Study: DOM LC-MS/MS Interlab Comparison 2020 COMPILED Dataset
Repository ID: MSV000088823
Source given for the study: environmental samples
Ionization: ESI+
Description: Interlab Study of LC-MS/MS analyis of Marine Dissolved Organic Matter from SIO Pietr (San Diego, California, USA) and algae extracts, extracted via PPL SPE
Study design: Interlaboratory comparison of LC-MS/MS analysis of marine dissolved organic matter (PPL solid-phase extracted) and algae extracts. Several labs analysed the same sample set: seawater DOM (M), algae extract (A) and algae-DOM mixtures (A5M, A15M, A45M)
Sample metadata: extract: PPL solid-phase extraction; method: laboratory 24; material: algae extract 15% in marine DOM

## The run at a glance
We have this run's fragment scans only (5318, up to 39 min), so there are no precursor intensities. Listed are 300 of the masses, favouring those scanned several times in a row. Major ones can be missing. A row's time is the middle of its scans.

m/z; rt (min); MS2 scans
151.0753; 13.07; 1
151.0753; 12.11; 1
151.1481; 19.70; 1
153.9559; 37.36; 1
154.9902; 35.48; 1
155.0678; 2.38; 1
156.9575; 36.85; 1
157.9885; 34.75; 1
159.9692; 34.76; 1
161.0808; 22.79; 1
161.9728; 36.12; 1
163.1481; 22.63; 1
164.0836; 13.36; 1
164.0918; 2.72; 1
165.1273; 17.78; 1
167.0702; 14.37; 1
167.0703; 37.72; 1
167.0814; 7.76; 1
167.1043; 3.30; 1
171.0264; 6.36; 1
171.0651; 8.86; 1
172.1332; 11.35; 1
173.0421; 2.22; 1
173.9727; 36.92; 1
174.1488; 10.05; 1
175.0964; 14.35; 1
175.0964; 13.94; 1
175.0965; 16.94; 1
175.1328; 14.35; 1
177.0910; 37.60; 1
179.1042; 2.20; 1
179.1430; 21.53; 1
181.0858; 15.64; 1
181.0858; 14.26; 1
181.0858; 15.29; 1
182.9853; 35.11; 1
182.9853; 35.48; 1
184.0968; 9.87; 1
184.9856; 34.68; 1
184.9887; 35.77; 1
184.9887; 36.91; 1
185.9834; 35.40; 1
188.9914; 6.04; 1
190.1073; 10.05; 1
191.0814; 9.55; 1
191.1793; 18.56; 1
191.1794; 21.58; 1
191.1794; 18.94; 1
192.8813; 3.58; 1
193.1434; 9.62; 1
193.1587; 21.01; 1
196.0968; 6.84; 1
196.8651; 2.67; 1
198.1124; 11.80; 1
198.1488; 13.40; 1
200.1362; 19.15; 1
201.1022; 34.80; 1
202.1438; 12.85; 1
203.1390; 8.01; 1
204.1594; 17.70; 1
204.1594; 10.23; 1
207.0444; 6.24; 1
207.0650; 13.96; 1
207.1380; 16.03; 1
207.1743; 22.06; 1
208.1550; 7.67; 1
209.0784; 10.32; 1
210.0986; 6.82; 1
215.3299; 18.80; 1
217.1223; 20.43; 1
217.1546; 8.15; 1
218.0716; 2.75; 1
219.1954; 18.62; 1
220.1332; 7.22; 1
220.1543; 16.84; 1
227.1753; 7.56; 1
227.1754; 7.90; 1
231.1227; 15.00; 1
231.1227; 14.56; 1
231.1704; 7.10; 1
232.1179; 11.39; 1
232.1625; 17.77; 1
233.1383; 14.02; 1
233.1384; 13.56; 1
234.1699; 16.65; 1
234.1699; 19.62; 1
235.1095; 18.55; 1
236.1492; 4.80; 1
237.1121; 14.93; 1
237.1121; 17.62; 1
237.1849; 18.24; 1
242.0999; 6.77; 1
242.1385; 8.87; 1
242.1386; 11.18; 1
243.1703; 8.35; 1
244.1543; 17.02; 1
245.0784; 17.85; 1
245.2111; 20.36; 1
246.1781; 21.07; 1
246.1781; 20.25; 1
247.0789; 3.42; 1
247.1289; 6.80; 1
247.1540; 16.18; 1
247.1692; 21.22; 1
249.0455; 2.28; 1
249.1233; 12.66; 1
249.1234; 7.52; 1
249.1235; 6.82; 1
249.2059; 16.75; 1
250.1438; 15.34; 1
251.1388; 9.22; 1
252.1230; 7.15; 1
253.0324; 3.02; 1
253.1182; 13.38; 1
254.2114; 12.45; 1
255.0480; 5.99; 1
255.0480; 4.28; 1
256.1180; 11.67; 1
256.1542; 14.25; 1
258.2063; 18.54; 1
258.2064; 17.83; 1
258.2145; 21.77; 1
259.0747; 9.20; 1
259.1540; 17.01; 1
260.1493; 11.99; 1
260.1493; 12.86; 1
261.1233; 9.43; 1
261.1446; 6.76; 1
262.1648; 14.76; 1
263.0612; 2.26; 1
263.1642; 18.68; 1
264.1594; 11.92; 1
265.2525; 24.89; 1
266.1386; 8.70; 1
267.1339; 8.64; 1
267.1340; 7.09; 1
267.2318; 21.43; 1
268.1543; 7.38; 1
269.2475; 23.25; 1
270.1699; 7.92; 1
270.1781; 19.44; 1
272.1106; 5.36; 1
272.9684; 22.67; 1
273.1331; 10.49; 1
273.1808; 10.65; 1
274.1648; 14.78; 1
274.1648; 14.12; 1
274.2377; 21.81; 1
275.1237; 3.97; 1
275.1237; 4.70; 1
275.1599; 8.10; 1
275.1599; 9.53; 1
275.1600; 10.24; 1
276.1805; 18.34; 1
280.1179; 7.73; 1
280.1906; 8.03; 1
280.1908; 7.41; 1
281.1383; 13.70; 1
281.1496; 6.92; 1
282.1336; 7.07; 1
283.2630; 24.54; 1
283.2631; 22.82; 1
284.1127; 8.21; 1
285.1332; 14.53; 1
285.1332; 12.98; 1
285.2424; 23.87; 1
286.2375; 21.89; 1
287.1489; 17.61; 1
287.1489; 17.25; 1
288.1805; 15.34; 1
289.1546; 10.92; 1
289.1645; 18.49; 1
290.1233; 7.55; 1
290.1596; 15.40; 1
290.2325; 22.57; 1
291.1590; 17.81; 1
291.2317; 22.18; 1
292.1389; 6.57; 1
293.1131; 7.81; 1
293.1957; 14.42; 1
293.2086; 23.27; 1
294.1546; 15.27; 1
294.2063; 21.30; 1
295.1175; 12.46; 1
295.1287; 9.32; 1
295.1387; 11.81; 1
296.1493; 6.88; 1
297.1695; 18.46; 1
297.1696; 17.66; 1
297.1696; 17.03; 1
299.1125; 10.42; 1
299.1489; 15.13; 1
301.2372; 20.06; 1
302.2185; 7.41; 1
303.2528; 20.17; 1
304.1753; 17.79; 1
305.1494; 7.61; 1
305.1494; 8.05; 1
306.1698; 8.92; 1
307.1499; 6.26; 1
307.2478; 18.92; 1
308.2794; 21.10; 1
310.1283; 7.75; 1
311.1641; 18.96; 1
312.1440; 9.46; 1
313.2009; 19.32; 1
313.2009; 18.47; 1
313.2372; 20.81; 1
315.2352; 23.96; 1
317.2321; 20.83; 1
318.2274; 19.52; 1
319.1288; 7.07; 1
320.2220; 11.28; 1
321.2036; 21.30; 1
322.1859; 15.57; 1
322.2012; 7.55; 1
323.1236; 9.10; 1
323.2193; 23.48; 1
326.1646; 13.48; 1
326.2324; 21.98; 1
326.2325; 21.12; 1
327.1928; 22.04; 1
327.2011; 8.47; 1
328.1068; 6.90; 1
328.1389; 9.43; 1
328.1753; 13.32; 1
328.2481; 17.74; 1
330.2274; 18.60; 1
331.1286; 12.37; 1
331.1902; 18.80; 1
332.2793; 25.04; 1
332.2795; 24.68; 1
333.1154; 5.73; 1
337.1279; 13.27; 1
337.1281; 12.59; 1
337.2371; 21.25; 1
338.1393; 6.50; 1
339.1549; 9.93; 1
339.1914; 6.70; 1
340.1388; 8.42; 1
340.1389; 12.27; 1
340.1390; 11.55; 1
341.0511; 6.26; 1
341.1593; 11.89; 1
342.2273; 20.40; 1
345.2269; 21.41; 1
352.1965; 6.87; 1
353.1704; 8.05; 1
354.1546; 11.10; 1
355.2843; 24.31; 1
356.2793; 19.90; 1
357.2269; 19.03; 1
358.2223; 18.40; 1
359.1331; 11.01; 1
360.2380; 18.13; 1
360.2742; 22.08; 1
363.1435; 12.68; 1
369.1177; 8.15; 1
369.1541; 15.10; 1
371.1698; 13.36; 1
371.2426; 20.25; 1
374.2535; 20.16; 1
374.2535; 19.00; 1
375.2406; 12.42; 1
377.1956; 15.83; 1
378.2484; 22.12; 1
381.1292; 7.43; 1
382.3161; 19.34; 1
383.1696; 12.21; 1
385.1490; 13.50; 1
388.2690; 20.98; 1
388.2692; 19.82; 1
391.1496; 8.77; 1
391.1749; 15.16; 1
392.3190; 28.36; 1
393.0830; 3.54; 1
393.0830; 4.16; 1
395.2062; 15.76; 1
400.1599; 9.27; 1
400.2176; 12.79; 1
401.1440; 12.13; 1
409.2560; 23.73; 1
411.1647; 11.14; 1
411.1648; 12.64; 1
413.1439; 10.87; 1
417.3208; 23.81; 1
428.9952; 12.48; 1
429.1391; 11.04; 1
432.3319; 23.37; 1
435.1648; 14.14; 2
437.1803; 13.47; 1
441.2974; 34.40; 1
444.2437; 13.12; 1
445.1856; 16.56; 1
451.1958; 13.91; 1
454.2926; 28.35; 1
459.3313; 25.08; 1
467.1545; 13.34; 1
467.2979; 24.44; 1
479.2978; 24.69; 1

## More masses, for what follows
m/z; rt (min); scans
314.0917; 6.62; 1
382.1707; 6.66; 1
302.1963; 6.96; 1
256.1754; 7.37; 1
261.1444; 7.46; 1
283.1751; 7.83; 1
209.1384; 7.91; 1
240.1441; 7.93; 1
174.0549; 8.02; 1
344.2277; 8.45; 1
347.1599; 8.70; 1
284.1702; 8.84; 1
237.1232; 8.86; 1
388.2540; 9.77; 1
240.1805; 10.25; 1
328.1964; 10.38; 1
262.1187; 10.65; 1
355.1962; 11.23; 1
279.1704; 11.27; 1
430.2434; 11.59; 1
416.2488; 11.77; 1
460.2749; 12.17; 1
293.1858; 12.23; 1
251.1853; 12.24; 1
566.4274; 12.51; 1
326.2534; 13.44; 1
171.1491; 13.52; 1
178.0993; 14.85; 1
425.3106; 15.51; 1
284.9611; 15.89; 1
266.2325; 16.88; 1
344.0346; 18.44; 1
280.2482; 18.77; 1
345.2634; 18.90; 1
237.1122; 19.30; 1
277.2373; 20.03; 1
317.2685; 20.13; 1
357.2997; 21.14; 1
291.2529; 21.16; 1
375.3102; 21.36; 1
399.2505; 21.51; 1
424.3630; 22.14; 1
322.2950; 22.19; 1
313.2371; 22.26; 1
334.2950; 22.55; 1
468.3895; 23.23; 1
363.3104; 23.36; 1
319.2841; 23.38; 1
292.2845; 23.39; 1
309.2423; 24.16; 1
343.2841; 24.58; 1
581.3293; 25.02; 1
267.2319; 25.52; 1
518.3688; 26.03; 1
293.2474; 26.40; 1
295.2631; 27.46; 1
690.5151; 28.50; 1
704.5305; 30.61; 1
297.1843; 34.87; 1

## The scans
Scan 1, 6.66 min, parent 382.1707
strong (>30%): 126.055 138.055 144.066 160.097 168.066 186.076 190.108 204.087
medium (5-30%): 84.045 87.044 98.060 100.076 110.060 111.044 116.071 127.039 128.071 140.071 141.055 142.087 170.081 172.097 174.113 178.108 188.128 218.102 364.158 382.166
[M+H]+ of C15H27NO10; a weak lead is alpha-Fucp-(1->3)-GlcpNAcOMe, COC1OC(CO)C(O)C(OC2OC(C)C(O)C(O)C2O)C1NC(C)=O or something close to it. Confidence 0.50. Likely class: Organooxygen compounds.
Assigned peaks:
m/z 84.045 C4H6NO+
m/z 87.044 C4H7O2+
m/z 98.060 C5H8NO+
m/z 100.076 C5H10NO+
m/z 110.060 C6H8NO+
m/z 111.044 C6H7O2+
m/z 116.071 C5H10NO2+
m/z 126.055 C6H8NO2+
m/z 127.039 C6H7O3+
m/z 128.071 C6H10NO2+
m/z 138.055 C7H8NO2+
m/z 140.071 C7H10NO2+
m/z 141.055 C7H9O3+
m/z 142.087 C7H12NO2+
m/z 144.066 C6H10NO3+
m/z 160.097 C7H14NO3+
m/z 168.066 C8H10NO3+
m/z 170.081 C8H12NO3+
m/z 172.097 C8H14NO3+
m/z 174.113 C8H16NO3+
m/z 178.108 C7H16NO4+
m/z 186.076 C8H12NO4+ (C7H16O6 lost)
m/z 188.128 C9H18NO3+ (C6H10O7 lost)
m/z 190.108 C8H16NO4+ (C7H12O6 lost)
m/z 204.087 C8H14NO5+ (C7H14O5 lost)
m/z 218.102 C9H16NO5+ (C6H12O5 lost)

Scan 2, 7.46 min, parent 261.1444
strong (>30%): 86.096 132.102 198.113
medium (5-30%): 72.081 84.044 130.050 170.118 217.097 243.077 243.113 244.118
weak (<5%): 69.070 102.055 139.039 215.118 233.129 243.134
[M+H]+, C11H20N2O5, CC(C)CC(NC(=O)CCC(N)C(=O)O)C(=O)O, gamma-Glutamylleucine [level 2] Stereochemistry is not determined. Belongs to Organic acids and derivatives / Carboxylic acids and derivatives.
Assigned peaks:
m/z 84.044 C4H6NO+ (C7H15NO4 lost)
m/z 86.096 C5H12N+ (C6H9NO5 lost)
m/z 102.055 C4H8NO2+ (C7H13NO3 lost)
m/z 130.050 C5H8NO3+ (C6H13NO2 lost)
m/z 132.102 C6H14NO2+ (C5H7NO3 lost)
m/z 170.118 C9H16NO2+ (C2H5NO3 lost)
m/z 198.113 C10H16NO3+ (CH5NO2 lost)
m/z 243.134 C11H19N2O4+ (H2O lost)
m/z 244.118 C11H18NO5+ (NH3 lost)

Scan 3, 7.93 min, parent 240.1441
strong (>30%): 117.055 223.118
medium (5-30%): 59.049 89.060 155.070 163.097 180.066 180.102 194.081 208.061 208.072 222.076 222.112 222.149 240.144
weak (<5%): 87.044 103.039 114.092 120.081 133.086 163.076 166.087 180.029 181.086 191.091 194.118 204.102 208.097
[M+NH4]+ of C9H18O6; a weak lead is methyl 2-[2-[2-(2-hydroxyethoxy)ethoxy]ethoxy]acetate, COC(=O)COCCOCCOCCO or something close to it. Confidence 0.51. Likely class: Carboxylic acids and derivatives.
Assigned peaks:
m/z 59.049 C3H7O+ (C6H15NO5 lost)
m/z 87.044 C4H7O2+
m/z 89.060 C4H9O2+ (C5H13NO4 lost)
m/z 117.055 C5H9O3+
m/z 155.070 C8H11O3+
m/z 163.097 C7H15O4+ (C2H7NO2 lost)
m/z 191.091 C8H15O5+
m/z 223.118 C9H19O6+ (NH3 lost)
m/z 240.144 C9H22NO6+ precursor
Possible structures for C9H18O6 [M+NH4]+ (probability):
methyl 2-[2-[2-(2-hydroxyethoxy)ethoxy]ethoxy]acetate, COC(=O)COCCOCCOCCO, p=0.44
2-[2-(2-hydroxyethoxy)ethoxy]ethyl 2-methoxyacetate, COCC(=O)OCCOCCOCCO, p=0.04
something else, p=0.52

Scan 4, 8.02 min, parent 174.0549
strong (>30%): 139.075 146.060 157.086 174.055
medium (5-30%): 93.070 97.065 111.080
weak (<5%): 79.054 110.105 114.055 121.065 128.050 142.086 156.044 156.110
[M+H]+ of C10H7NO2; a weak lead is 2-quinolinecarboxylic acid, O=C(O)c1ccc2ccccc2n1 or something close to it.

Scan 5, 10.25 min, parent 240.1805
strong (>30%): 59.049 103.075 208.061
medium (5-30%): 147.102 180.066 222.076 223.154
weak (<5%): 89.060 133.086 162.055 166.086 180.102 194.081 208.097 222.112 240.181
Best structure, with high confidence: Tetraglyme, COCCOCCOCCOCCOC (C10H22O5, [M+NH4]+). Confidence 0.91. Likely class: Organooxygen compounds.
Assigned peaks:
m/z 59.049 C3H7O+
m/z 103.075 C5H11O2+ from *CCOCCOC
m/z 147.102 C7H15O3+ from *CCOCCOCCOC
m/z 223.154 C10H23O5+ (NH3 lost)
m/z 240.181 C10H26NO5+ precursor
Possible structures for C10H22O5 [M+NH4]+ (probability):
Tetraglyme, COCCOCCOCCOCCOC, p=0.91
something else, p=0.09

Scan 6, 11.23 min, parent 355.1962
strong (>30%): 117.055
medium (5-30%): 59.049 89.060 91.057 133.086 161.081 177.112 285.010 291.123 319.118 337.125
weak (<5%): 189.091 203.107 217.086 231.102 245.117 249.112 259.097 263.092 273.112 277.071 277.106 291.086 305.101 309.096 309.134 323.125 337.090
[M+H]+ of C15H30O9; a weak lead is COC(=O)COCCOCCOCCOCCOCCOCCO or something close to it. Confidence 0.51. Likely class: Carboxylic acids and derivatives.
Assigned peaks:
m/z 59.049 C3H7O+
m/z 89.060 C4H9O2+
m/z 117.055 C5H9O3+
m/z 133.086 C6H13O3+
m/z 161.081 C7H13O4+ (C8H18O5 lost)
m/z 177.112 C8H17O4+ (C7H14O5 lost)
Possible structures for C15H30O9 [M+H]+ (probability):
COC(=O)COCCOCCOCCOCCOCCOCCO, p=0.27
something else, p=0.73

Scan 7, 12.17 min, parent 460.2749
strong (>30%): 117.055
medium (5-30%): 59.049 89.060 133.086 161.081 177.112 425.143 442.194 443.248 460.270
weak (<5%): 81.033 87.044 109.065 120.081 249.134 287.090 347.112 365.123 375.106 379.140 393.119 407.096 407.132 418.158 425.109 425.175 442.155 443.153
[M+NH4]+ of C19H38O11, probably COC(=O)COCCOCCOCCOCCOCCOCCOCCOCCO. Confidence 0.70. Likely class: Carboxylic acids and derivatives.
Assigned peaks:
m/z 59.049 C3H7O+
m/z 89.060 C4H9O2+ from *CCOCCO
m/z 117.055 C5H9O3+
m/z 133.086 C6H13O3+ from *CCOCCOCCO
m/z 161.081 C7H13O4+
m/z 177.112 C8H17O4+ from *CCOCCOCCOCCO
m/z 249.134 C11H21O6+
m/z 443.248 C19H39O11+ (NH3 lost)
m/z 460.270 C19H42NO11+ precursor
Possible structures for C19H38O11 [M+NH4]+ (probability):
COC(=O)COCCOCCOCCOCCOCCOCCOCCOCCO, p=0.70
O=C(O)CCOCCOCCOCCOCCOCCOCCOCCOCCO, p=0.05
something else, p=0.25

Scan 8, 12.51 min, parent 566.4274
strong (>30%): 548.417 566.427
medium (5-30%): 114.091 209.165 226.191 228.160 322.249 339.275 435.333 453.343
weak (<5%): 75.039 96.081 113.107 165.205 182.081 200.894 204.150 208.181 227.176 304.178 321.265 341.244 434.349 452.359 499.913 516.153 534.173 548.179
Tentatively O=C1CCCCCNC(=O)CCCCCNC(=O)CCCCCNC(=O)CCCCCNC(=O)CCCCCN1 (C30H55N5O5, [M+H]+). Confidence 0.58.
Assigned peaks:
m/z 96.081 C6H10N+
m/z 113.107 C6H13N2+
m/z 114.091 C6H12NO+
m/z 209.165 C12H21N2O+
m/z 226.191 C12H24N3O+
m/z 227.176 C12H23N2O2+
m/z 228.160 C12H22NO3+
m/z 322.249 C18H32N3O2+
m/z 339.275 C18H35N4O2+
m/z 341.244 C18H33N2O4+
m/z 434.349 C24H44N5O2+ (C6H12O3 lost)
m/z 435.333 C24H43N4O3+ (C6H13NO2 lost)
m/z 452.359 C24H46N5O3+ (C6H10O2 lost)
m/z 453.343 C24H45N4O4+ (C6H11NO lost)
m/z 548.417 C30H54N5O4+ (H2O lost)
m/z 566.427 C30H56N5O5+ precursor
Possible structures for C30H55N5O5 [M+H]+ (probability):
O=C1CCCCCNC(=O)CCCCCNC(=O)CCCCCNC(=O)CCCCCNC(=O)CCCCCN1, p=0.58
something else, p=0.42

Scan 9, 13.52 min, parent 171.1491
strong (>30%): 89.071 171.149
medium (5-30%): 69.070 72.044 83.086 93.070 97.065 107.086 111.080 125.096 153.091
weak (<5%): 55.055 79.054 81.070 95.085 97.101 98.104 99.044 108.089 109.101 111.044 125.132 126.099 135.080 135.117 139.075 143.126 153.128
[M+H]+ of C9H18N2O; a weak lead is 3-Cyclohexyl-1,1-dimethylurea, CN(C)C(=O)NC1CCCCC1 or something close to it. Confidence 0.54.
Assigned peaks:
m/z 55.055 C4H7+ (C5H12N2O lost)
m/z 69.070 C5H9+ (C4H10N2O lost)
m/z 72.044 C3H6NO+ (C6H13N lost)
m/z 79.054 C6H7+
m/z 81.070 C6H9+ (C3H10N2O lost)
m/z 83.086 C6H11+ (C3H8N2O lost)
m/z 89.071 C3H9N2O+ (C6H10 lost)
m/z 93.070 C7H9+
m/z 95.085 C7H11+ (C2H8N2O lost)
m/z 97.065 C6H9O+ (C3H10N2 lost)
m/z 97.101 C7H13+ (C2H6N2O lost)
m/z 107.086 C8H11+
m/z 109.101 C8H13+ (CH6N2O lost)
m/z 111.080 C7H11O+ (C2H8N2 lost)
m/z 125.096 C8H13O+ (CH6N2 lost)
m/z 171.149 C9H19N2O+ precursor
Possible structures for C9H18N2O [M+H]+ (probability):
3-Cyclohexyl-1,1-dimethylurea, CN(C)C(=O)NC1CCCCC1, p=0.50
something else, p=0.50

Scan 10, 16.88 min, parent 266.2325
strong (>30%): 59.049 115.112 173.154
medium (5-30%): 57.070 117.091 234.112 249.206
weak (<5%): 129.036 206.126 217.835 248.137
[M+NH4]+ of C13H28O4; a weak lead is Tri(propylene glycol) butyl ether, CCCCOCC(C)OCC(C)OCC(C)O or something close to it. Confidence 0.55. Likely class: Organooxygen compounds.
Assigned peaks:
m/z 57.070 C4H9+
m/z 59.049 C3H7O+
m/z 115.112 C7H15O+
m/z 117.091 C6H13O2+
m/z 173.154 C10H21O2+
m/z 249.206 C13H29O4+ (NH3 lost)
Possible structures for C13H28O4 [M+NH4]+ (probability):
Tri(propylene glycol) butyl ether, CCCCOCC(C)OCC(C)OCC(C)O, p=0.37
3-[3-(3-butoxypropoxy)propoxy]propan-1-ol, CCCCOCCCOCCCOCCCO, p=0.14
something else, p=0.49

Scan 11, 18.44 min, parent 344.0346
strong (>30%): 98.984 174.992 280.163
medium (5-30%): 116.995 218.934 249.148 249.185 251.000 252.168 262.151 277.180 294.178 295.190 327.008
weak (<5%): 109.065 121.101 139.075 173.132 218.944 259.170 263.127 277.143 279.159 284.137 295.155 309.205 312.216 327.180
[M+NH4]+ of C9H18Cl3O4P; a weak lead is Tris(1-chloro-2-propyl)phosphate, CC(CCl)OP(=O)(OC(C)CCl)OC(C)CCl or something close to it. Confidence 0.60. Likely class: Organic phosphoric acids and derivatives.
Assigned peaks:
m/z 327.008 C9H19Cl3O4P+ (NH3 lost)
Possible structures for C9H18Cl3O4P [M+NH4]+ (probability):
Tris(1-chloro-2-propyl)phosphate, CC(CCl)OP(=O)(OC(C)CCl)OC(C)CCl, p=0.11
Tris(3-chloropropyl) phosphate, O=P(OCCCCl)(OCCCCl)OCCCCl, p=0.07
Tris(2-chloropropyl) phosphate, CC(Cl)COP(=O)(OCC(C)Cl)OCC(C)Cl, p=0.03
something else, p=0.79

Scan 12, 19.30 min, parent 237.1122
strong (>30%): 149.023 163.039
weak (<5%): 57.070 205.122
Likely Butyl methyl phthalate, CCCCOC(=O)c1ccccc1C(=O)OC or a close isomer (C13H16O4, [M+H]+). Confidence 0.73. Likely class: Benzene and substituted derivatives.
Assigned peaks:
m/z 149.023 C8H5O3+ (C5H12O lost)
m/z 163.039 C9H7O3+ (C4H10O lost)

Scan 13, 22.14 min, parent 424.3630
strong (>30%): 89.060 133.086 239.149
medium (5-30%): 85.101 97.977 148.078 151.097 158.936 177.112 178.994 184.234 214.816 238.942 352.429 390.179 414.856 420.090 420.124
[M+NH4]+ of C22H46O6; a weak lead is Laureth-5, CCCCCCCCCCCCOCCOCCOCCOCCOCCO or something close to it. Confidence 0.67. Likely class: Organooxygen compounds.
Assigned peaks:
m/z 85.101 C6H13+
m/z 151.097 C6H15O4+
m/z 239.149 C10H23O6+ (C12H27N lost)

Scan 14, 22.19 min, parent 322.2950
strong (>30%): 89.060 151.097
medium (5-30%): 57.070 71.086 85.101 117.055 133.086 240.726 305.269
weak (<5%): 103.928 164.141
Likely 2-[2-(2-undecoxyethoxy)ethoxy]ethanol, CCCCCCCCCCCOCCOCCOCCO or a close isomer (C17H36O4, [M+NH4]+). Confidence 0.71. Likely class: Organooxygen compounds.
Assigned peaks:
m/z 57.070 C4H9+
m/z 71.086 C5H11+
m/z 85.101 C6H13+
m/z 117.055 C5H9O3+
m/z 151.097 C6H15O4+ (C11H25N lost)
m/z 305.269 C17H37O4+ (NH3 lost)

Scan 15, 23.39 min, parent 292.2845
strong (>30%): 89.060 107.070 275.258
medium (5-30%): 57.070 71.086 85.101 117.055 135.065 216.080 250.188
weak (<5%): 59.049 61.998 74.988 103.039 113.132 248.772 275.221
[M+NH4]+ of C16H34O3; a weak lead is 2-(2-dodecoxyethoxy)ethanol, CCCCCCCCCCCCOCCOCCO or something close to it. Confidence 0.51. Likely class: Organooxygen compounds.
Assigned peaks:
m/z 57.070 C4H9+
m/z 71.086 C5H11+
m/z 85.101 C6H13+
m/z 107.070 C4H11O3+ (C12H27N lost)
m/z 275.258 C16H35O3+ (NH3 lost)

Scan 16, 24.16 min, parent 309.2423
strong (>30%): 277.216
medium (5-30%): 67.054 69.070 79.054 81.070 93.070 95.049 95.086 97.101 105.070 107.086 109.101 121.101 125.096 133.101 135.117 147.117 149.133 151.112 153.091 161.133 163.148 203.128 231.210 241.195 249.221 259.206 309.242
Probably FA 18:3;O methyl ester, C19H32O3, as [M+H]+. Confidence 0.75.
Assigned peaks:
m/z 67.054 C5H7+
m/z 69.070 C5H9+
m/z 79.054 C6H7+
m/z 81.070 C6H9+
m/z 93.070 C7H9+
m/z 95.049 C6H7O+
m/z 95.086 C7H11+
m/z 97.101 C7H13+
m/z 105.070 C8H9+
m/z 107.086 C8H11+
m/z 109.101 C8H13+
m/z 121.101 C9H13+ (C10H20O3 lost)
m/z 125.096 C8H13O+ (C11H20O2 lost)
m/z 133.101 C10H13+ (C9H20O3 lost)
m/z 135.117 C10H15+ (C9H18O3 lost)
m/z 147.117 C11H15+ (C8H18O3 lost)
m/z 149.133 C11H17+ (C8H16O3 lost)
m/z 151.112 C10H15O+ (C9H18O2 lost)
m/z 153.091 C9H13O2+ (C10H20O lost)
m/z 161.133 C12H17+ (C7H16O3 lost)
m/z 163.148 C12H19+ (C7H14O3 lost)
m/z 231.210 C17H27+ (C2H6O3 lost)
m/z 241.195 C18H25+
m/z 249.221 C17H29O+ (C2H4O2 lost)
m/z 259.206 C18H27O+
m/z 277.216 C18H29O2+ (CH4O lost)
m/z 309.242 C19H33O3+ precursor

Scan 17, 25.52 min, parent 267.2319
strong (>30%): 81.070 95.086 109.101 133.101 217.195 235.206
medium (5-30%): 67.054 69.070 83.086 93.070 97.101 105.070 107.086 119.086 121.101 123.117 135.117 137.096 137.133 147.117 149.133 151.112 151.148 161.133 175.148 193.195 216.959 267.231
A weak lead: FA 16:1;O methyl ester, C17H32O3, [M+H-H2O]+. Confidence 0.55.
Assigned peaks:
m/z 67.054 C5H7+
m/z 69.070 C5H9+ (C12H22O2 lost)
m/z 81.070 C6H9+ (C11H22O2 lost)
m/z 83.086 C6H11+ (C11H20O2 lost)
m/z 93.070 C7H9+ (C10H22O2 lost)
m/z 95.086 C7H11+ (C10H20O2 lost)
m/z 97.101 C7H13+ (C10H18O2 lost)
m/z 105.070 C8H9+
m/z 107.086 C8H11+ (C9H20O2 lost)
m/z 109.101 C8H13+ (C9H18O2 lost)
m/z 119.086 C9H11+
m/z 121.101 C9H13+ (C8H18O2 lost)
m/z 123.117 C9H15+ (C8H16O2 lost)
m/z 133.101 C10H13+
m/z 135.117 C10H15+ (C7H16O2 lost)
m/z 137.096 C9H13O+ (C8H18O lost)
m/z 137.133 C10H17+ (C7H14O2 lost)
m/z 149.133 C11H17+ (C6H14O2 lost)
m/z 151.112 C10H15O+ (C7H16O lost)
m/z 151.148 C11H19+ (C6H12O2 lost)
m/z 193.195 C14H25+ (C3H6O2 lost)
m/z 217.195 C16H25+
m/z 235.206 C16H27O+ (CH4O lost)
m/z 267.231 C17H31O2+ precursor

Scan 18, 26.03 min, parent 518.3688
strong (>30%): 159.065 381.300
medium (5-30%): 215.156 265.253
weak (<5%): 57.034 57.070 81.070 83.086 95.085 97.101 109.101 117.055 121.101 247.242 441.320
[M+NH4]+ of C27H48O8; a weak lead is 2,3-diacetyloxypropyl 9-acetyloxyoctadecanoate, CCCCCCCCCC(CCCCCCCC(=O)OCC(COC(C)=O)OC(C)=O)OC(C)=O or something close to it. Confidence 0.52.
Assigned peaks:
m/z 95.085 C7H11+
m/z 109.101 C8H13+
m/z 159.065 C7H11O4+
m/z 265.253 C18H33O+
m/z 381.300 C23H41O4+ (C4H11NO4 lost)
m/z 441.320 C25H45O6+ (C2H7NO2 lost)

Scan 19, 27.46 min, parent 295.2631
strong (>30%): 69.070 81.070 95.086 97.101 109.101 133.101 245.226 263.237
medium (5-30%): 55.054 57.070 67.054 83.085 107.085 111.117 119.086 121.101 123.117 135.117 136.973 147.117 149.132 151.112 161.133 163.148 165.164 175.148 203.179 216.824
A weak lead: FA 18:1;O methyl ester, C19H36O3, [M+H-H2O]+. Confidence 0.64.
Assigned peaks:
m/z 55.054 C4H7+
m/z 57.070 C4H9+
m/z 67.054 C5H7+
m/z 69.070 C5H9+
m/z 81.070 C6H9+
m/z 83.085 C6H11+
m/z 95.086 C7H11+
m/z 97.101 C7H13+ (C12H22O2 lost)
m/z 107.085 C8H11+ (C11H24O2 lost)
m/z 109.101 C8H13+ (C11H22O2 lost)
m/z 111.117 C8H15+ (C11H20O2 lost)
m/z 119.086 C9H11+
m/z 121.101 C9H13+ (C10H22O2 lost)
m/z 123.117 C9H15+ (C10H20O2 lost)
m/z 133.101 C10H13+
m/z 135.117 C10H15+ (C9H20O2 lost)
m/z 147.117 C11H15+
m/z 149.132 C11H17+ (C8H18O2 lost)
m/z 151.112 C10H15O+ (C9H20O lost)
m/z 161.133 C12H17+
m/z 163.148 C12H19+ (C7H16O2 lost)
m/z 165.164 C12H21+ (C7H14O2 lost)
m/z 245.226 C18H29+
m/z 263.237 C18H31O+ (CH4O lost)

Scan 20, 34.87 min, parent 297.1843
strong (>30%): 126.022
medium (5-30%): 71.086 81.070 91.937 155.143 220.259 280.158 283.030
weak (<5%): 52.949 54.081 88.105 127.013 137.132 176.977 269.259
[M+NH4]+ of C12H25NO4S; a weak lead is Tau-C10:0, CCCCCCCCCC(=O)NCCS(=O)(=O)O or something close to it. Confidence 0.67. Likely class: Fatty Acyls.
Assigned peaks:
m/z 71.086 C5H11+
m/z 81.070 C6H9+
m/z 126.022 C2H8NO3S+ (C10H21NO lost)
m/z 137.132 C10H17+
m/z 155.143 C10H19O+
m/z 280.158 C12H26NO4S+ (NH3 lost)
Possible structures for C12H25NO4S [M+NH4]+ (probability):
Tau-C10:0, CCCCCCCCCC(=O)NCCS(=O)(=O)O, p=0.43
something else, p=0.57

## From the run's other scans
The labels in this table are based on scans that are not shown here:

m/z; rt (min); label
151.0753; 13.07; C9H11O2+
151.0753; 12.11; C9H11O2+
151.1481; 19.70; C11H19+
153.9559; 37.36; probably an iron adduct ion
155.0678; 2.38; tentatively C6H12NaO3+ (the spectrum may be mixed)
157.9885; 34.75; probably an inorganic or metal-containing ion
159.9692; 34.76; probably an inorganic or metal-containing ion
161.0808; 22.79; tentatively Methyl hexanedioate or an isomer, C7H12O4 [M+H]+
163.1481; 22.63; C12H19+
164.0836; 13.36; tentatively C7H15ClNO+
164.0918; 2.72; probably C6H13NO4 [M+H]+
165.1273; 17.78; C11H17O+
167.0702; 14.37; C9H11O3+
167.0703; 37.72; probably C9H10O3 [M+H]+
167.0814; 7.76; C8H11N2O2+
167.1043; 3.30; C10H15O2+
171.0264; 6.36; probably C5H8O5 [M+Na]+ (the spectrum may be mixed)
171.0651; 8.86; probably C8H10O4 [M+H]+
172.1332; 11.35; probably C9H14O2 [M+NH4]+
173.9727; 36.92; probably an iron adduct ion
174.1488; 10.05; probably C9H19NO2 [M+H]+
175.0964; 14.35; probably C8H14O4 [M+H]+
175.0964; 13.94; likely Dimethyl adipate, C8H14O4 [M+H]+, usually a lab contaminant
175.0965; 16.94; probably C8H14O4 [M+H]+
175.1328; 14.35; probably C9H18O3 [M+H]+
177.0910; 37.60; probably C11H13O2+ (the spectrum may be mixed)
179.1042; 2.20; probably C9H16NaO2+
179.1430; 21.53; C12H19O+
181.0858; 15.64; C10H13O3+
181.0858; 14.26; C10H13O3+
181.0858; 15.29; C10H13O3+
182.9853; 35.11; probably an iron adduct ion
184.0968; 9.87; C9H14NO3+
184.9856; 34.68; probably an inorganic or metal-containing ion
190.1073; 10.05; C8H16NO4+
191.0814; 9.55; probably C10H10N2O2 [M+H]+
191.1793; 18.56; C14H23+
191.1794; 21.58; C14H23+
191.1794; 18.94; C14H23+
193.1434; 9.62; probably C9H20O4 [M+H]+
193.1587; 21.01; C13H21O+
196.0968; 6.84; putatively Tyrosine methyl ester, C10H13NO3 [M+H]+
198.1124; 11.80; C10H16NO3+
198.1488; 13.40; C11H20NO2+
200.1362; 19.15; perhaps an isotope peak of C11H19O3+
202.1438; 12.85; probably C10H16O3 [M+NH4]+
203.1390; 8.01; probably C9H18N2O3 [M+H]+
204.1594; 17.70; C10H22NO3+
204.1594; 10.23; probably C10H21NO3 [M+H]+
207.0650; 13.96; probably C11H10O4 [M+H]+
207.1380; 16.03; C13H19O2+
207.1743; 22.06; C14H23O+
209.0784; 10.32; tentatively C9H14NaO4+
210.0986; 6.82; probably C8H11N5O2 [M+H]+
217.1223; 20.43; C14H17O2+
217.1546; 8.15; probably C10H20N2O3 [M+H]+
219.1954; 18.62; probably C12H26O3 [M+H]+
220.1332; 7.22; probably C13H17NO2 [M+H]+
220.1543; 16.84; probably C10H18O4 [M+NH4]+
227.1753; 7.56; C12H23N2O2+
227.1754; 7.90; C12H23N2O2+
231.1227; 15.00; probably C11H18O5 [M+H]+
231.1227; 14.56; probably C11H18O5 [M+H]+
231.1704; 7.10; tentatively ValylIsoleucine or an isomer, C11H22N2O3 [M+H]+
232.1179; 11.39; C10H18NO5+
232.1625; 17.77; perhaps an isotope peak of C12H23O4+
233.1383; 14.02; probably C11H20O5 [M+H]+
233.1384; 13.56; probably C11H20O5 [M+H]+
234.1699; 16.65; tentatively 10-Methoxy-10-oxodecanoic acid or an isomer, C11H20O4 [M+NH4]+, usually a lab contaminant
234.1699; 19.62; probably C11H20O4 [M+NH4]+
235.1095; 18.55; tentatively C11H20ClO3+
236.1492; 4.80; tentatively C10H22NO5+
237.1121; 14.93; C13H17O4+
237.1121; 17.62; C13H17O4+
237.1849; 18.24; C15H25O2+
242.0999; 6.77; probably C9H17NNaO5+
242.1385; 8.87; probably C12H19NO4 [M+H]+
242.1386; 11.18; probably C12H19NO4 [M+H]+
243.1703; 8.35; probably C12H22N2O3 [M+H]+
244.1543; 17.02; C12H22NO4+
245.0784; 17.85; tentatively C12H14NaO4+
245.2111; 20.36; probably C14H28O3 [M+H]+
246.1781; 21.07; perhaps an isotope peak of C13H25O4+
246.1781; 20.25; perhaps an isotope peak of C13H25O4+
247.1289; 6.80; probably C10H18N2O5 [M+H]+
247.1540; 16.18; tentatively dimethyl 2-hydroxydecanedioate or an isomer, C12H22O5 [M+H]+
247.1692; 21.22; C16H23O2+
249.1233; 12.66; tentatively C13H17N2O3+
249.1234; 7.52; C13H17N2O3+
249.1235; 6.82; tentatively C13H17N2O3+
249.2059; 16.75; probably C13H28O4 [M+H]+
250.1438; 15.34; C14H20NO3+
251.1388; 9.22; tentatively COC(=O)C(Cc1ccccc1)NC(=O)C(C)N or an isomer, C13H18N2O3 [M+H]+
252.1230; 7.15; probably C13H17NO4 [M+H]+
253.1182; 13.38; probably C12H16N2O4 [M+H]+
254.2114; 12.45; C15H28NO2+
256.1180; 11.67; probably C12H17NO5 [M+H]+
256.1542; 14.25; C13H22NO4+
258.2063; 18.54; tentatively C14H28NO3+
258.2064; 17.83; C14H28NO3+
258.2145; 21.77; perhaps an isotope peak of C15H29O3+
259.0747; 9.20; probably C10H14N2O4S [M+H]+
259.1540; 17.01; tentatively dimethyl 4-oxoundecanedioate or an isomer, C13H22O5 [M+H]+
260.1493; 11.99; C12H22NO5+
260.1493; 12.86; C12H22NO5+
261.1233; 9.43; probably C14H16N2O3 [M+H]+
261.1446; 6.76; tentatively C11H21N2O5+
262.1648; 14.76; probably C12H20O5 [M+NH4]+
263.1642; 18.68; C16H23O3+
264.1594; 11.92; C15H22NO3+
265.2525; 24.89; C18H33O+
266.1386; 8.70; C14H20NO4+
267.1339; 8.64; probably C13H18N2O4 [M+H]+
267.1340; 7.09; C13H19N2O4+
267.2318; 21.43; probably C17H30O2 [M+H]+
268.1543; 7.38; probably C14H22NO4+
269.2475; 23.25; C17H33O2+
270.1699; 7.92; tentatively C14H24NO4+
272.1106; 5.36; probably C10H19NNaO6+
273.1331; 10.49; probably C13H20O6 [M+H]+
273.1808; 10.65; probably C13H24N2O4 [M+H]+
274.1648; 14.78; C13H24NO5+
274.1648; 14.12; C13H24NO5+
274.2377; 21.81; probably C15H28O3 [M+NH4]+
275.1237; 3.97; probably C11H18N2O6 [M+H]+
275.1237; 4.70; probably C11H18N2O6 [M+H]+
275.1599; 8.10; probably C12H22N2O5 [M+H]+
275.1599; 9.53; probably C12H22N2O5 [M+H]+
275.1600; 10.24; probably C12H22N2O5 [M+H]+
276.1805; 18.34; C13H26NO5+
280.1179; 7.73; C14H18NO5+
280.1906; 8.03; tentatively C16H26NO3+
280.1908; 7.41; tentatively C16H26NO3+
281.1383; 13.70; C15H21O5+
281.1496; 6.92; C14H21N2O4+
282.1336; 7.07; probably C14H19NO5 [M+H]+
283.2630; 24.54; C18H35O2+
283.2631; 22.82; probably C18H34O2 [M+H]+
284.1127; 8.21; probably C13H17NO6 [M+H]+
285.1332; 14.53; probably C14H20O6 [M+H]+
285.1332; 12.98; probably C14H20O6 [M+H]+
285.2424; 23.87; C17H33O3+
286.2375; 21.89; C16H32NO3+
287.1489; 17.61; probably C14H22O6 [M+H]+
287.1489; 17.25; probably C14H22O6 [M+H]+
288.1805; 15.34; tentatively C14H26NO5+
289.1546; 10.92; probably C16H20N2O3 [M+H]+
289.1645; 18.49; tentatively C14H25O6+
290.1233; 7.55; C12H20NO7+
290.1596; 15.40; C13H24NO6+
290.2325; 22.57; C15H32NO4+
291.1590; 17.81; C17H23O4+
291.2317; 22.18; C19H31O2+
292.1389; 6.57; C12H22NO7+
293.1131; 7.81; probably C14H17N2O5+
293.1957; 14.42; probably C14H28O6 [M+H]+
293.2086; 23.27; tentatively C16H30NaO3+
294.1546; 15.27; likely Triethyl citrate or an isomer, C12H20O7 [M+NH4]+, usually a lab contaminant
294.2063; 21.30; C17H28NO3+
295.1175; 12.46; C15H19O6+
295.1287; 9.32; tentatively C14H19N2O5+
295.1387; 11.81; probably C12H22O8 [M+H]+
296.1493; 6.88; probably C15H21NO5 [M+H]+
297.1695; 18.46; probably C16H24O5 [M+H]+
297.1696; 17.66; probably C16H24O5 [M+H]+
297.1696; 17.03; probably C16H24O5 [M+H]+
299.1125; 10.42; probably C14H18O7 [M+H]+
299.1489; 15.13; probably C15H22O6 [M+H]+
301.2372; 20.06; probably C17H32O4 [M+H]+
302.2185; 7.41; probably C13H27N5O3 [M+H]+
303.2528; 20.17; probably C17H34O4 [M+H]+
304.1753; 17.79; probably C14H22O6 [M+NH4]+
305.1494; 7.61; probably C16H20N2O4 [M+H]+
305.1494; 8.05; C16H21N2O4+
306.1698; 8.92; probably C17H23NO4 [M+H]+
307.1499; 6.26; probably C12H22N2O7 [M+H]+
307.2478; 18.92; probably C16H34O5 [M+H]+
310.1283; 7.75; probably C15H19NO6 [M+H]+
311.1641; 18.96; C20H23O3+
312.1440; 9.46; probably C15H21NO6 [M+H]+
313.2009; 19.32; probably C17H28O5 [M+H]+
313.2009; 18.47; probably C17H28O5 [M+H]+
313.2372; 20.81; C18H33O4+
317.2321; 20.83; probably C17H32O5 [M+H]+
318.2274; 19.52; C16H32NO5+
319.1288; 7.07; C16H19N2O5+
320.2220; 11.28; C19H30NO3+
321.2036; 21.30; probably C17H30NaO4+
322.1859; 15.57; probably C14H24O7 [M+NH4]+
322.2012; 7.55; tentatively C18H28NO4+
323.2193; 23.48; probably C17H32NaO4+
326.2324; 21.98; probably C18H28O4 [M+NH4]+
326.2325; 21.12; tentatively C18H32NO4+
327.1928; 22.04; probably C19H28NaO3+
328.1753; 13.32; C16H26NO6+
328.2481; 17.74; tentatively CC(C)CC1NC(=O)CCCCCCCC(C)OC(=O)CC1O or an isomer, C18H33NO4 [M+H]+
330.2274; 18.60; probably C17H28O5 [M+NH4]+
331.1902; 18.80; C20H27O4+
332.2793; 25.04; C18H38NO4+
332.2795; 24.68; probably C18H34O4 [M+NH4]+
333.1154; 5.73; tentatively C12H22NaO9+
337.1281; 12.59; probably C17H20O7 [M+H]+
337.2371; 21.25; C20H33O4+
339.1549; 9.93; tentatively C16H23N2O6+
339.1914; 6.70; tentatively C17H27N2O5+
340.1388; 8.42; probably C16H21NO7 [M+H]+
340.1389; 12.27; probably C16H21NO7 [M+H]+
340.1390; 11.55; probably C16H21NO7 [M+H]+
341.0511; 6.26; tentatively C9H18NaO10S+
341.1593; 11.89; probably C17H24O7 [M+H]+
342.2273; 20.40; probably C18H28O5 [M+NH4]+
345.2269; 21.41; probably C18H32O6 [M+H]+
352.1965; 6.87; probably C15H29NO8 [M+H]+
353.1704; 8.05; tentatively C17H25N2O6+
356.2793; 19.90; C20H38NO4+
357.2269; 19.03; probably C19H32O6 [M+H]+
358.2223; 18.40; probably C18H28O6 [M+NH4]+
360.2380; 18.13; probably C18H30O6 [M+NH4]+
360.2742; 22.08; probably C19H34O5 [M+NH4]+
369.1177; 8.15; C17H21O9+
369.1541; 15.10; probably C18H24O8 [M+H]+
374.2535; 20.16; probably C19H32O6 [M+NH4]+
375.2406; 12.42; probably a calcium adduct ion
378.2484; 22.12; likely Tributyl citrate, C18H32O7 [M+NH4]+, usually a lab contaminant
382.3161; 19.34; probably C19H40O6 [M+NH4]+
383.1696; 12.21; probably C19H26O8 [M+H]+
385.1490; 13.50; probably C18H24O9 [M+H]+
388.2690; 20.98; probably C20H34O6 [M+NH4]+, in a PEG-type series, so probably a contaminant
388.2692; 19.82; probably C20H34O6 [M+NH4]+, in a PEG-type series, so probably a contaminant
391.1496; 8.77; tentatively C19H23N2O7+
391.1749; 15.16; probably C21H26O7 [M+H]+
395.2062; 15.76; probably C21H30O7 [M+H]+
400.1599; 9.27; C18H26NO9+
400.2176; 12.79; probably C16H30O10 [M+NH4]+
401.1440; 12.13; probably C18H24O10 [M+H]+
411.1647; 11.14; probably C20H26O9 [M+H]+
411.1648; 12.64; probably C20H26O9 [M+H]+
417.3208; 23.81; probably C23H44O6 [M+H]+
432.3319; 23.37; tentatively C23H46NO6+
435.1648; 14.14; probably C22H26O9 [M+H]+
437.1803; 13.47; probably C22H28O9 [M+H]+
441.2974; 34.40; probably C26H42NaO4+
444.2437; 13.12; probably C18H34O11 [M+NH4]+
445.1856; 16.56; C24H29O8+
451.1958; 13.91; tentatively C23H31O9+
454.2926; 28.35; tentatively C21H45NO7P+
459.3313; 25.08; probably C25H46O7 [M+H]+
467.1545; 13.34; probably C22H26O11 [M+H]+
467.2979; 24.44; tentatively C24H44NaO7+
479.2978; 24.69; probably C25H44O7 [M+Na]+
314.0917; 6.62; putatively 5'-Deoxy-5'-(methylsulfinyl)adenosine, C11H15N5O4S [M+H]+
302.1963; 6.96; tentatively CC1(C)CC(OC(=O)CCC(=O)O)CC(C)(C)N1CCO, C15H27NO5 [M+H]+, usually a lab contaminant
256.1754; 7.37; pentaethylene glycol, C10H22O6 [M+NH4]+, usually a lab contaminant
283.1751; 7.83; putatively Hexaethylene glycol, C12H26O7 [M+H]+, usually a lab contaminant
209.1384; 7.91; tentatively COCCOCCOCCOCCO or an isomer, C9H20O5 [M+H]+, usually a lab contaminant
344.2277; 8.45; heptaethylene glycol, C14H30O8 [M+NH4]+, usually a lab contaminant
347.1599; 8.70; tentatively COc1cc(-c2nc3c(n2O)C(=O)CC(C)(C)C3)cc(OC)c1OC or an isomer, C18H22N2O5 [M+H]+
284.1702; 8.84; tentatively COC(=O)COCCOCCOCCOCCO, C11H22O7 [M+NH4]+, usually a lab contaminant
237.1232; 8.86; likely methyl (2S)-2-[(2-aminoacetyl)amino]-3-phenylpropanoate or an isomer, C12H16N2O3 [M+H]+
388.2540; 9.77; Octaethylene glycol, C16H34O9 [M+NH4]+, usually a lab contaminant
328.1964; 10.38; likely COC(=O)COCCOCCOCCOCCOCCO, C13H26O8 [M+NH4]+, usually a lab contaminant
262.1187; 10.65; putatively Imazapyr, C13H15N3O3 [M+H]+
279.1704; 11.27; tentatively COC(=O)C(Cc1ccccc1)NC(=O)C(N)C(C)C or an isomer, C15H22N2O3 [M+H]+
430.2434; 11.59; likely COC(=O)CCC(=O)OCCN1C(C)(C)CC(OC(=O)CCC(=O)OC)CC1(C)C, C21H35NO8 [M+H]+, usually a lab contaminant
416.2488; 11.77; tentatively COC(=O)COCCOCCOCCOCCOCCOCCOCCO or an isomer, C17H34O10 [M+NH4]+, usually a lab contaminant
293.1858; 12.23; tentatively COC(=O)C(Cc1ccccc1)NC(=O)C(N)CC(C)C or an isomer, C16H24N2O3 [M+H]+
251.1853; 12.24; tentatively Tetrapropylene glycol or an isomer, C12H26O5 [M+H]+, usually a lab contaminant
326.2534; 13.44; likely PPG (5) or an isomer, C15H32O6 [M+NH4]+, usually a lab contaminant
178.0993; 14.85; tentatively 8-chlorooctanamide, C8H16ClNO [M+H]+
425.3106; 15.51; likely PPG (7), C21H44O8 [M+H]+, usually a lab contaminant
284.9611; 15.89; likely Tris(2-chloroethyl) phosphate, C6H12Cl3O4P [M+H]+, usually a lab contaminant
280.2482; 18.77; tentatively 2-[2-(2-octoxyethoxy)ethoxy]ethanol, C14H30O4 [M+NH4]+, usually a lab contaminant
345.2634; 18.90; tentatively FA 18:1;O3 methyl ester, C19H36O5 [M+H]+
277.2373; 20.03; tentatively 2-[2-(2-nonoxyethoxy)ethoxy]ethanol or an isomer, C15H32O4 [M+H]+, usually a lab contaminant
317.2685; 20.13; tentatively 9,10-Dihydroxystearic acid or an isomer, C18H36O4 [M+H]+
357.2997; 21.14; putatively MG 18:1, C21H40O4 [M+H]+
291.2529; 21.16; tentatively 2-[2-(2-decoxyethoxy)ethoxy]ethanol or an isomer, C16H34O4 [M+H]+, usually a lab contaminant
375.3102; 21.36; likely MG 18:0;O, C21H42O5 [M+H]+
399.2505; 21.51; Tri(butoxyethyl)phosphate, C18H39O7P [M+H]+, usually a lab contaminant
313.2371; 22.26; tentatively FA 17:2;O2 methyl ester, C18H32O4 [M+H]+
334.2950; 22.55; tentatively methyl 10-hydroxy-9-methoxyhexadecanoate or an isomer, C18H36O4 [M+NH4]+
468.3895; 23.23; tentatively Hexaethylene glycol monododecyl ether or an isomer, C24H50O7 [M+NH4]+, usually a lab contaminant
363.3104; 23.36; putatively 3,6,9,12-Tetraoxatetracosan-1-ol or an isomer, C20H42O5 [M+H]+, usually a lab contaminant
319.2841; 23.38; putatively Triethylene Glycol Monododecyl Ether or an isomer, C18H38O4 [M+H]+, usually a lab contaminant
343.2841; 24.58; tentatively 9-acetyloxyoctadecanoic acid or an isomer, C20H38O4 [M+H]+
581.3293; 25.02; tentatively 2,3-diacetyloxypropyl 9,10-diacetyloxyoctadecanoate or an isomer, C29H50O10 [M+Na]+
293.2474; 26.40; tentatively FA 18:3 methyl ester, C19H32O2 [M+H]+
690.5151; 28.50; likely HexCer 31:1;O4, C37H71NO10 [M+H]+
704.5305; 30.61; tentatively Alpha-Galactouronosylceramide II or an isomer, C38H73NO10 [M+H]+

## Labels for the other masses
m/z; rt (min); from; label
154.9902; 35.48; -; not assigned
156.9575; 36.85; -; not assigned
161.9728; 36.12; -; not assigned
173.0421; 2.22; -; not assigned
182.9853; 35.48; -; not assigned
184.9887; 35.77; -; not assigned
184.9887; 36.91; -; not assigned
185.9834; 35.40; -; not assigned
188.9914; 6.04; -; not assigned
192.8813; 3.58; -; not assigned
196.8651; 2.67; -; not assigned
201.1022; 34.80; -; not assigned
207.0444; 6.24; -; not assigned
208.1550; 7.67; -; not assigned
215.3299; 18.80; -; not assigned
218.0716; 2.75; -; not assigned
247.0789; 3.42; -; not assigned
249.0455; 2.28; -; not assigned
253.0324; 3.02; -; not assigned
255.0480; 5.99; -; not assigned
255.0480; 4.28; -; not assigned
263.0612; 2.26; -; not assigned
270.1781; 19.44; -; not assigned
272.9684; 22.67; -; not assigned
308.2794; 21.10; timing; probably [M+NH4]+ of the molecule that gives 291.2529 (tentatively 2-[2-(2-decoxyethoxy)ethoxy]ethanol or an isomer), usually a lab contaminant
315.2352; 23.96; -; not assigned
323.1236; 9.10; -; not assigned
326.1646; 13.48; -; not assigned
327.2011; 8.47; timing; probably [M+H]+ of the molecule that gives 344.2277 (heptaethylene glycol), usually a lab contaminant
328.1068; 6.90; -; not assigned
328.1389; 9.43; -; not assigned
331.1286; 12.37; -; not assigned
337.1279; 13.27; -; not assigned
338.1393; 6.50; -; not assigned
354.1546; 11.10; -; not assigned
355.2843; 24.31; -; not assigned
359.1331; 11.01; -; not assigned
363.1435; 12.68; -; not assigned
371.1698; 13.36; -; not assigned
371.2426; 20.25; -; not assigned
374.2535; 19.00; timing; probably [M+NH4]+ of the molecule that gives 357.2269 (C19H32O6)
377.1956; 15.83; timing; probably [M+H-H2O]+ of the molecule that gives 395.2062 (C21H30O7)
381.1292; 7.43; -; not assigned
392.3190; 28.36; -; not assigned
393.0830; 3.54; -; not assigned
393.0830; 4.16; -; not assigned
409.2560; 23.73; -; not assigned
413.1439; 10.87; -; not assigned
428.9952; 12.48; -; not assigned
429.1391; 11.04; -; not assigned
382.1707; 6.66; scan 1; tentatively alpha-Fucp-(1->3)-GlcpNAcOMe or an isomer, C15H27NO10 [M+H]+
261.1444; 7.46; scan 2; putatively gamma-Glutamylleucine or an isomer, C11H20N2O5 [M+H]+
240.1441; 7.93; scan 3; tentatively methyl 2-[2-[2-(2-hydroxyethoxy)ethoxy]ethoxy]acetate or an isomer, C9H18O6 [M+NH4]+, usually a lab contaminant
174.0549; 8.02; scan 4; tentatively 2-quinolinecarboxylic acid or an isomer, C10H7NO2 [M+H]+
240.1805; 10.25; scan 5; Tetraglyme, C10H22O5 [M+NH4]+, usually a lab contaminant
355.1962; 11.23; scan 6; tentatively COC(=O)COCCOCCOCCOCCOCCOCCO or an isomer, C15H30O9 [M+H]+, usually a lab contaminant
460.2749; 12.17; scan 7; likely COC(=O)COCCOCCOCCOCCOCCOCCOCCOCCO, C19H38O11 [M+NH4]+, usually a lab contaminant
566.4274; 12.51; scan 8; tentatively O=C1CCCCCNC(=O)CCCCCNC(=O)CCCCCNC(=O)CCCCCNC(=O)CCCCCN1, C30H55N5O5 [M+H]+, usually a lab contaminant
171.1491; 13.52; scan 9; tentatively 3-Cyclohexyl-1,1-dimethylurea or an isomer, C9H18N2O [M+H]+
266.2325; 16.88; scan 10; tentatively Tri(propylene glycol) butyl ether or an isomer, C13H28O4 [M+NH4]+, usually a lab contaminant
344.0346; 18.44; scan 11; tentatively Tris(1-chloro-2-propyl)phosphate or an isomer, C9H18Cl3O4P [M+NH4]+, usually a lab contaminant
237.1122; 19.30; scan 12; likely Butyl methyl phthalate or an isomer, C13H16O4 [M+H]+, usually a lab contaminant
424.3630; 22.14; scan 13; tentatively Laureth-5 or an isomer, C22H46O6 [M+NH4]+, usually a lab contaminant
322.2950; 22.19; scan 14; likely 2-[2-(2-undecoxyethoxy)ethoxy]ethanol or an isomer, C17H36O4 [M+NH4]+, usually a lab contaminant
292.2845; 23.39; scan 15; tentatively 2-(2-dodecoxyethoxy)ethanol or an isomer, C16H34O3 [M+NH4]+, usually a lab contaminant
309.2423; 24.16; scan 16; likely FA 18:3;O methyl ester, C19H32O3 [M+H]+
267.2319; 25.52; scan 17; tentatively FA 16:1;O methyl ester, C17H32O3 [M+H-H2O]+
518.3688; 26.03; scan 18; tentatively 2,3-diacetyloxypropyl 9-acetyloxyoctadecanoate or an isomer, C27H48O8 [M+NH4]+
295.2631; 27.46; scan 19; tentatively FA 18:1;O methyl ester, C19H36O3 [M+H-H2O]+
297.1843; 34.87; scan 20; tentatively Tau-C10:0 or an isomer, C12H25NO4S [M+NH4]+

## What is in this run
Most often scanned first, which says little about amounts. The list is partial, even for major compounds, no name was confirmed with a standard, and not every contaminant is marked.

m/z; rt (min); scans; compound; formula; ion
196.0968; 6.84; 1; putatively Tyrosine methyl ester; C10H13NO3; [M+H]+
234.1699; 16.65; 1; tentatively 10-Methoxy-10-oxodecanoic acid or an isomer, usually a lab contaminant; C11H20O4; [M+NH4]+
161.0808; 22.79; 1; tentatively Methyl hexanedioate or an isomer; C7H12O4; [M+H]+
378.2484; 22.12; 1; likely Tributyl citrate, usually a lab contaminant; C18H32O7; [M+NH4]+
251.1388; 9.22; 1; tentatively COC(=O)C(Cc1ccccc1)NC(=O)C(C)N or an isomer; C13H18N2O3; [M+H]+
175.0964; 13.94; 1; likely Dimethyl adipate, usually a lab contaminant; C8H14O4; [M+H]+
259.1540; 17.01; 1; tentatively dimethyl 4-oxoundecanedioate or an isomer; C13H22O5; [M+H]+
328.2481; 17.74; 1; tentatively CC(C)CC1NC(=O)CCCCCCCC(C)OC(=O)CC1O or an isomer; C18H33NO4; [M+H]+
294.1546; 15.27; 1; likely Triethyl citrate or an isomer, usually a lab contaminant; C12H20O7; [M+NH4]+
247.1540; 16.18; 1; tentatively dimethyl 2-hydroxydecanedioate or an isomer; C12H22O5; [M+H]+
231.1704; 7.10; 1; tentatively ValylIsoleucine or an isomer; C11H22N2O3; [M+H]+
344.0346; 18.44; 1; tentatively Tris(1-chloro-2-propyl)phosphate or an isomer, usually a lab contaminant; C9H18Cl3O4P; [M+NH4]+
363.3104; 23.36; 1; putatively 3,6,9,12-Tetraoxatetracosan-1-ol or an isomer, usually a lab contaminant; C20H42O5; [M+H]+
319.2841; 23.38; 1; putatively Triethylene Glycol Monododecyl Ether or an isomer, usually a lab contaminant; C18H38O4; [M+H]+
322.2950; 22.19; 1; likely 2-[2-(2-undecoxyethoxy)ethoxy]ethanol or an isomer, usually a lab contaminant; C17H36O4; [M+NH4]+
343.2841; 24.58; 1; tentatively 9-acetyloxyoctadecanoic acid or an isomer; C20H38O4; [M+H]+
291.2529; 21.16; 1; tentatively 2-[2-(2-decoxyethoxy)ethoxy]ethanol or an isomer, usually a lab contaminant; C16H34O4; [M+H]+
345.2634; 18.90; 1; tentatively FA 18:1;O3 methyl ester; C19H36O5; [M+H]+
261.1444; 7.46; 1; putatively gamma-Glutamylleucine or an isomer; C11H20N2O5; [M+H]+
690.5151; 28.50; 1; likely HexCer 31:1;O4; C37H71NO10; [M+H]+
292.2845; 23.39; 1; tentatively 2-(2-dodecoxyethoxy)ethanol or an isomer, usually a lab contaminant; C16H34O3; [M+NH4]+
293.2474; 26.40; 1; tentatively FA 18:3 methyl ester; C19H32O2; [M+H]+
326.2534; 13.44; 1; likely PPG (5) or an isomer, usually a lab contaminant; C15H32O6; [M+NH4]+
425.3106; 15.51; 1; likely PPG (7), usually a lab contaminant; C21H44O8; [M+H]+
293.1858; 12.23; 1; tentatively COC(=O)C(Cc1ccccc1)NC(=O)C(N)CC(C)C or an isomer; C16H24N2O3; [M+H]+
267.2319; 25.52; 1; tentatively FA 16:1;O methyl ester; C17H32O3; [M+H-H2O]+
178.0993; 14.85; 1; tentatively 8-chlorooctanamide; C8H16ClNO; [M+H]+
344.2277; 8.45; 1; heptaethylene glycol, usually a lab contaminant; C14H30O8; [M+NH4]+
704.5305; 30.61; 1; tentatively Alpha-Galactouronosylceramide II or an isomer; C38H73NO10; [M+H]+
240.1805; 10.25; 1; Tetraglyme, usually a lab contaminant; C10H22O5; [M+NH4]+
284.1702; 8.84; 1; tentatively COC(=O)COCCOCCOCCOCCO, usually a lab contaminant; C11H22O7; [M+NH4]+
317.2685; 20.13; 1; tentatively 9,10-Dihydroxystearic acid or an isomer; C18H36O4; [M+H]+
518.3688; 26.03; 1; tentatively 2,3-diacetyloxypropyl 9-acetyloxyoctadecanoate or an isomer; C27H48O8; [M+NH4]+
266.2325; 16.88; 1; tentatively Tri(propylene glycol) butyl ether or an isomer, usually a lab contaminant; C13H28O4; [M+NH4]+
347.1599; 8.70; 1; tentatively COc1cc(-c2nc3c(n2O)C(=O)CC(C)(C)C3)cc(OC)c1OC or an isomer; C18H22N2O5; [M+H]+
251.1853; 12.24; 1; tentatively Tetrapropylene glycol or an isomer, usually a lab contaminant; C12H26O5; [M+H]+
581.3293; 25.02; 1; tentatively 2,3-diacetyloxypropyl 9,10-diacetyloxyoctadecanoate or an isomer; C29H50O10; [M+Na]+
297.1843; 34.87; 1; tentatively Tau-C10:0 or an isomer; C12H25NO4S; [M+NH4]+
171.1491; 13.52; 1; tentatively 3-Cyclohexyl-1,1-dimethylurea or an isomer; C9H18N2O; [M+H]+
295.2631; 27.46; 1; tentatively FA 18:1;O methyl ester; C19H36O3; [M+H-H2O]+
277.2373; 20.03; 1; tentatively 2-[2-(2-nonoxyethoxy)ethoxy]ethanol or an isomer, usually a lab contaminant; C15H32O4; [M+H]+
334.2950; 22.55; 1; tentatively methyl 10-hydroxy-9-methoxyhexadecanoate or an isomer; C18H36O4; [M+NH4]+
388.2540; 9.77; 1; Octaethylene glycol, usually a lab contaminant; C16H34O9; [M+NH4]+
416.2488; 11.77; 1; tentatively COC(=O)COCCOCCOCCOCCOCCOCCOCCO or an isomer, usually a lab contaminant; C17H34O10; [M+NH4]+
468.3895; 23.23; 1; tentatively Hexaethylene glycol monododecyl ether or an isomer, usually a lab contaminant; C24H50O7; [M+NH4]+
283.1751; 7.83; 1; putatively Hexaethylene glycol, usually a lab contaminant; C12H26O7; [M+H]+
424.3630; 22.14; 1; tentatively Laureth-5 or an isomer, usually a lab contaminant; C22H46O6; [M+NH4]+
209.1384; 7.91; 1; tentatively COCCOCCOCCOCCO or an isomer, usually a lab contaminant; C9H20O5; [M+H]+
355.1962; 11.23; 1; tentatively COC(=O)COCCOCCOCCOCCOCCOCCO or an isomer, usually a lab contaminant; C15H30O9; [M+H]+
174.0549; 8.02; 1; tentatively 2-quinolinecarboxylic acid or an isomer; C10H7NO2; [M+H]+
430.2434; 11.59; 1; likely COC(=O)CCC(=O)OCCN1C(C)(C)CC(OC(=O)CCC(=O)OC)CC1(C)C, usually a lab contaminant; C21H35NO8; [M+H]+
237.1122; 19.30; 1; likely Butyl methyl phthalate or an isomer, usually a lab contaminant; C13H16O4; [M+H]+
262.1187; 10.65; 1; putatively Imazapyr; C13H15N3O3; [M+H]+
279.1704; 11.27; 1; tentatively COC(=O)C(Cc1ccccc1)NC(=O)C(N)C(C)C or an isomer; C15H22N2O3; [M+H]+
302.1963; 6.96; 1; tentatively CC1(C)CC(OC(=O)CCC(=O)O)CC(C)(C)N1CCO, usually a lab contaminant; C15H27NO5; [M+H]+
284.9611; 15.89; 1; likely Tris(2-chloroethyl) phosphate, usually a lab contaminant; C6H12Cl3O4P; [M+H]+
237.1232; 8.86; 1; likely methyl (2S)-2-[(2-aminoacetyl)amino]-3-phenylpropanoate or an isomer; C12H16N2O3; [M+H]+
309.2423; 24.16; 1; likely FA 18:3;O methyl ester; C19H32O3; [M+H]+
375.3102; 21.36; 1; likely MG 18:0;O; C21H42O5; [M+H]+
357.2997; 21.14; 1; putatively MG 18:1; C21H40O4; [M+H]+
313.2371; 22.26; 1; tentatively FA 17:2;O2 methyl ester; C18H32O4; [M+H]+
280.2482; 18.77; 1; tentatively 2-[2-(2-octoxyethoxy)ethoxy]ethanol, usually a lab contaminant; C14H30O4; [M+NH4]+
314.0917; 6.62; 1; putatively 5'-Deoxy-5'-(methylsulfinyl)adenosine; C11H15N5O4S; [M+H]+
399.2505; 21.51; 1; Tri(butoxyethyl)phosphate, usually a lab contaminant; C18H39O7P; [M+H]+
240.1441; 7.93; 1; tentatively methyl 2-[2-[2-(2-hydroxyethoxy)ethoxy]ethoxy]acetate or an isomer, usually a lab contaminant; C9H18O6; [M+NH4]+
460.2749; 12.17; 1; likely COC(=O)COCCOCCOCCOCCOCCOCCOCCOCCO, usually a lab contaminant; C19H38O11; [M+NH4]+
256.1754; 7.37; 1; pentaethylene glycol, usually a lab contaminant; C10H22O6; [M+NH4]+
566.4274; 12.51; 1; tentatively O=C1CCCCCNC(=O)CCCCCNC(=O)CCCCCNC(=O)CCCCCNC(=O)CCCCCN1, usually a lab contaminant; C30H55N5O5; [M+H]+
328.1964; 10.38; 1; likely COC(=O)COCCOCCOCCOCCOCCO, usually a lab contaminant; C13H26O8; [M+NH4]+
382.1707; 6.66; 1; tentatively alpha-Fucp-(1->3)-GlcpNAcOMe or an isomer; C15H27NO10; [M+H]+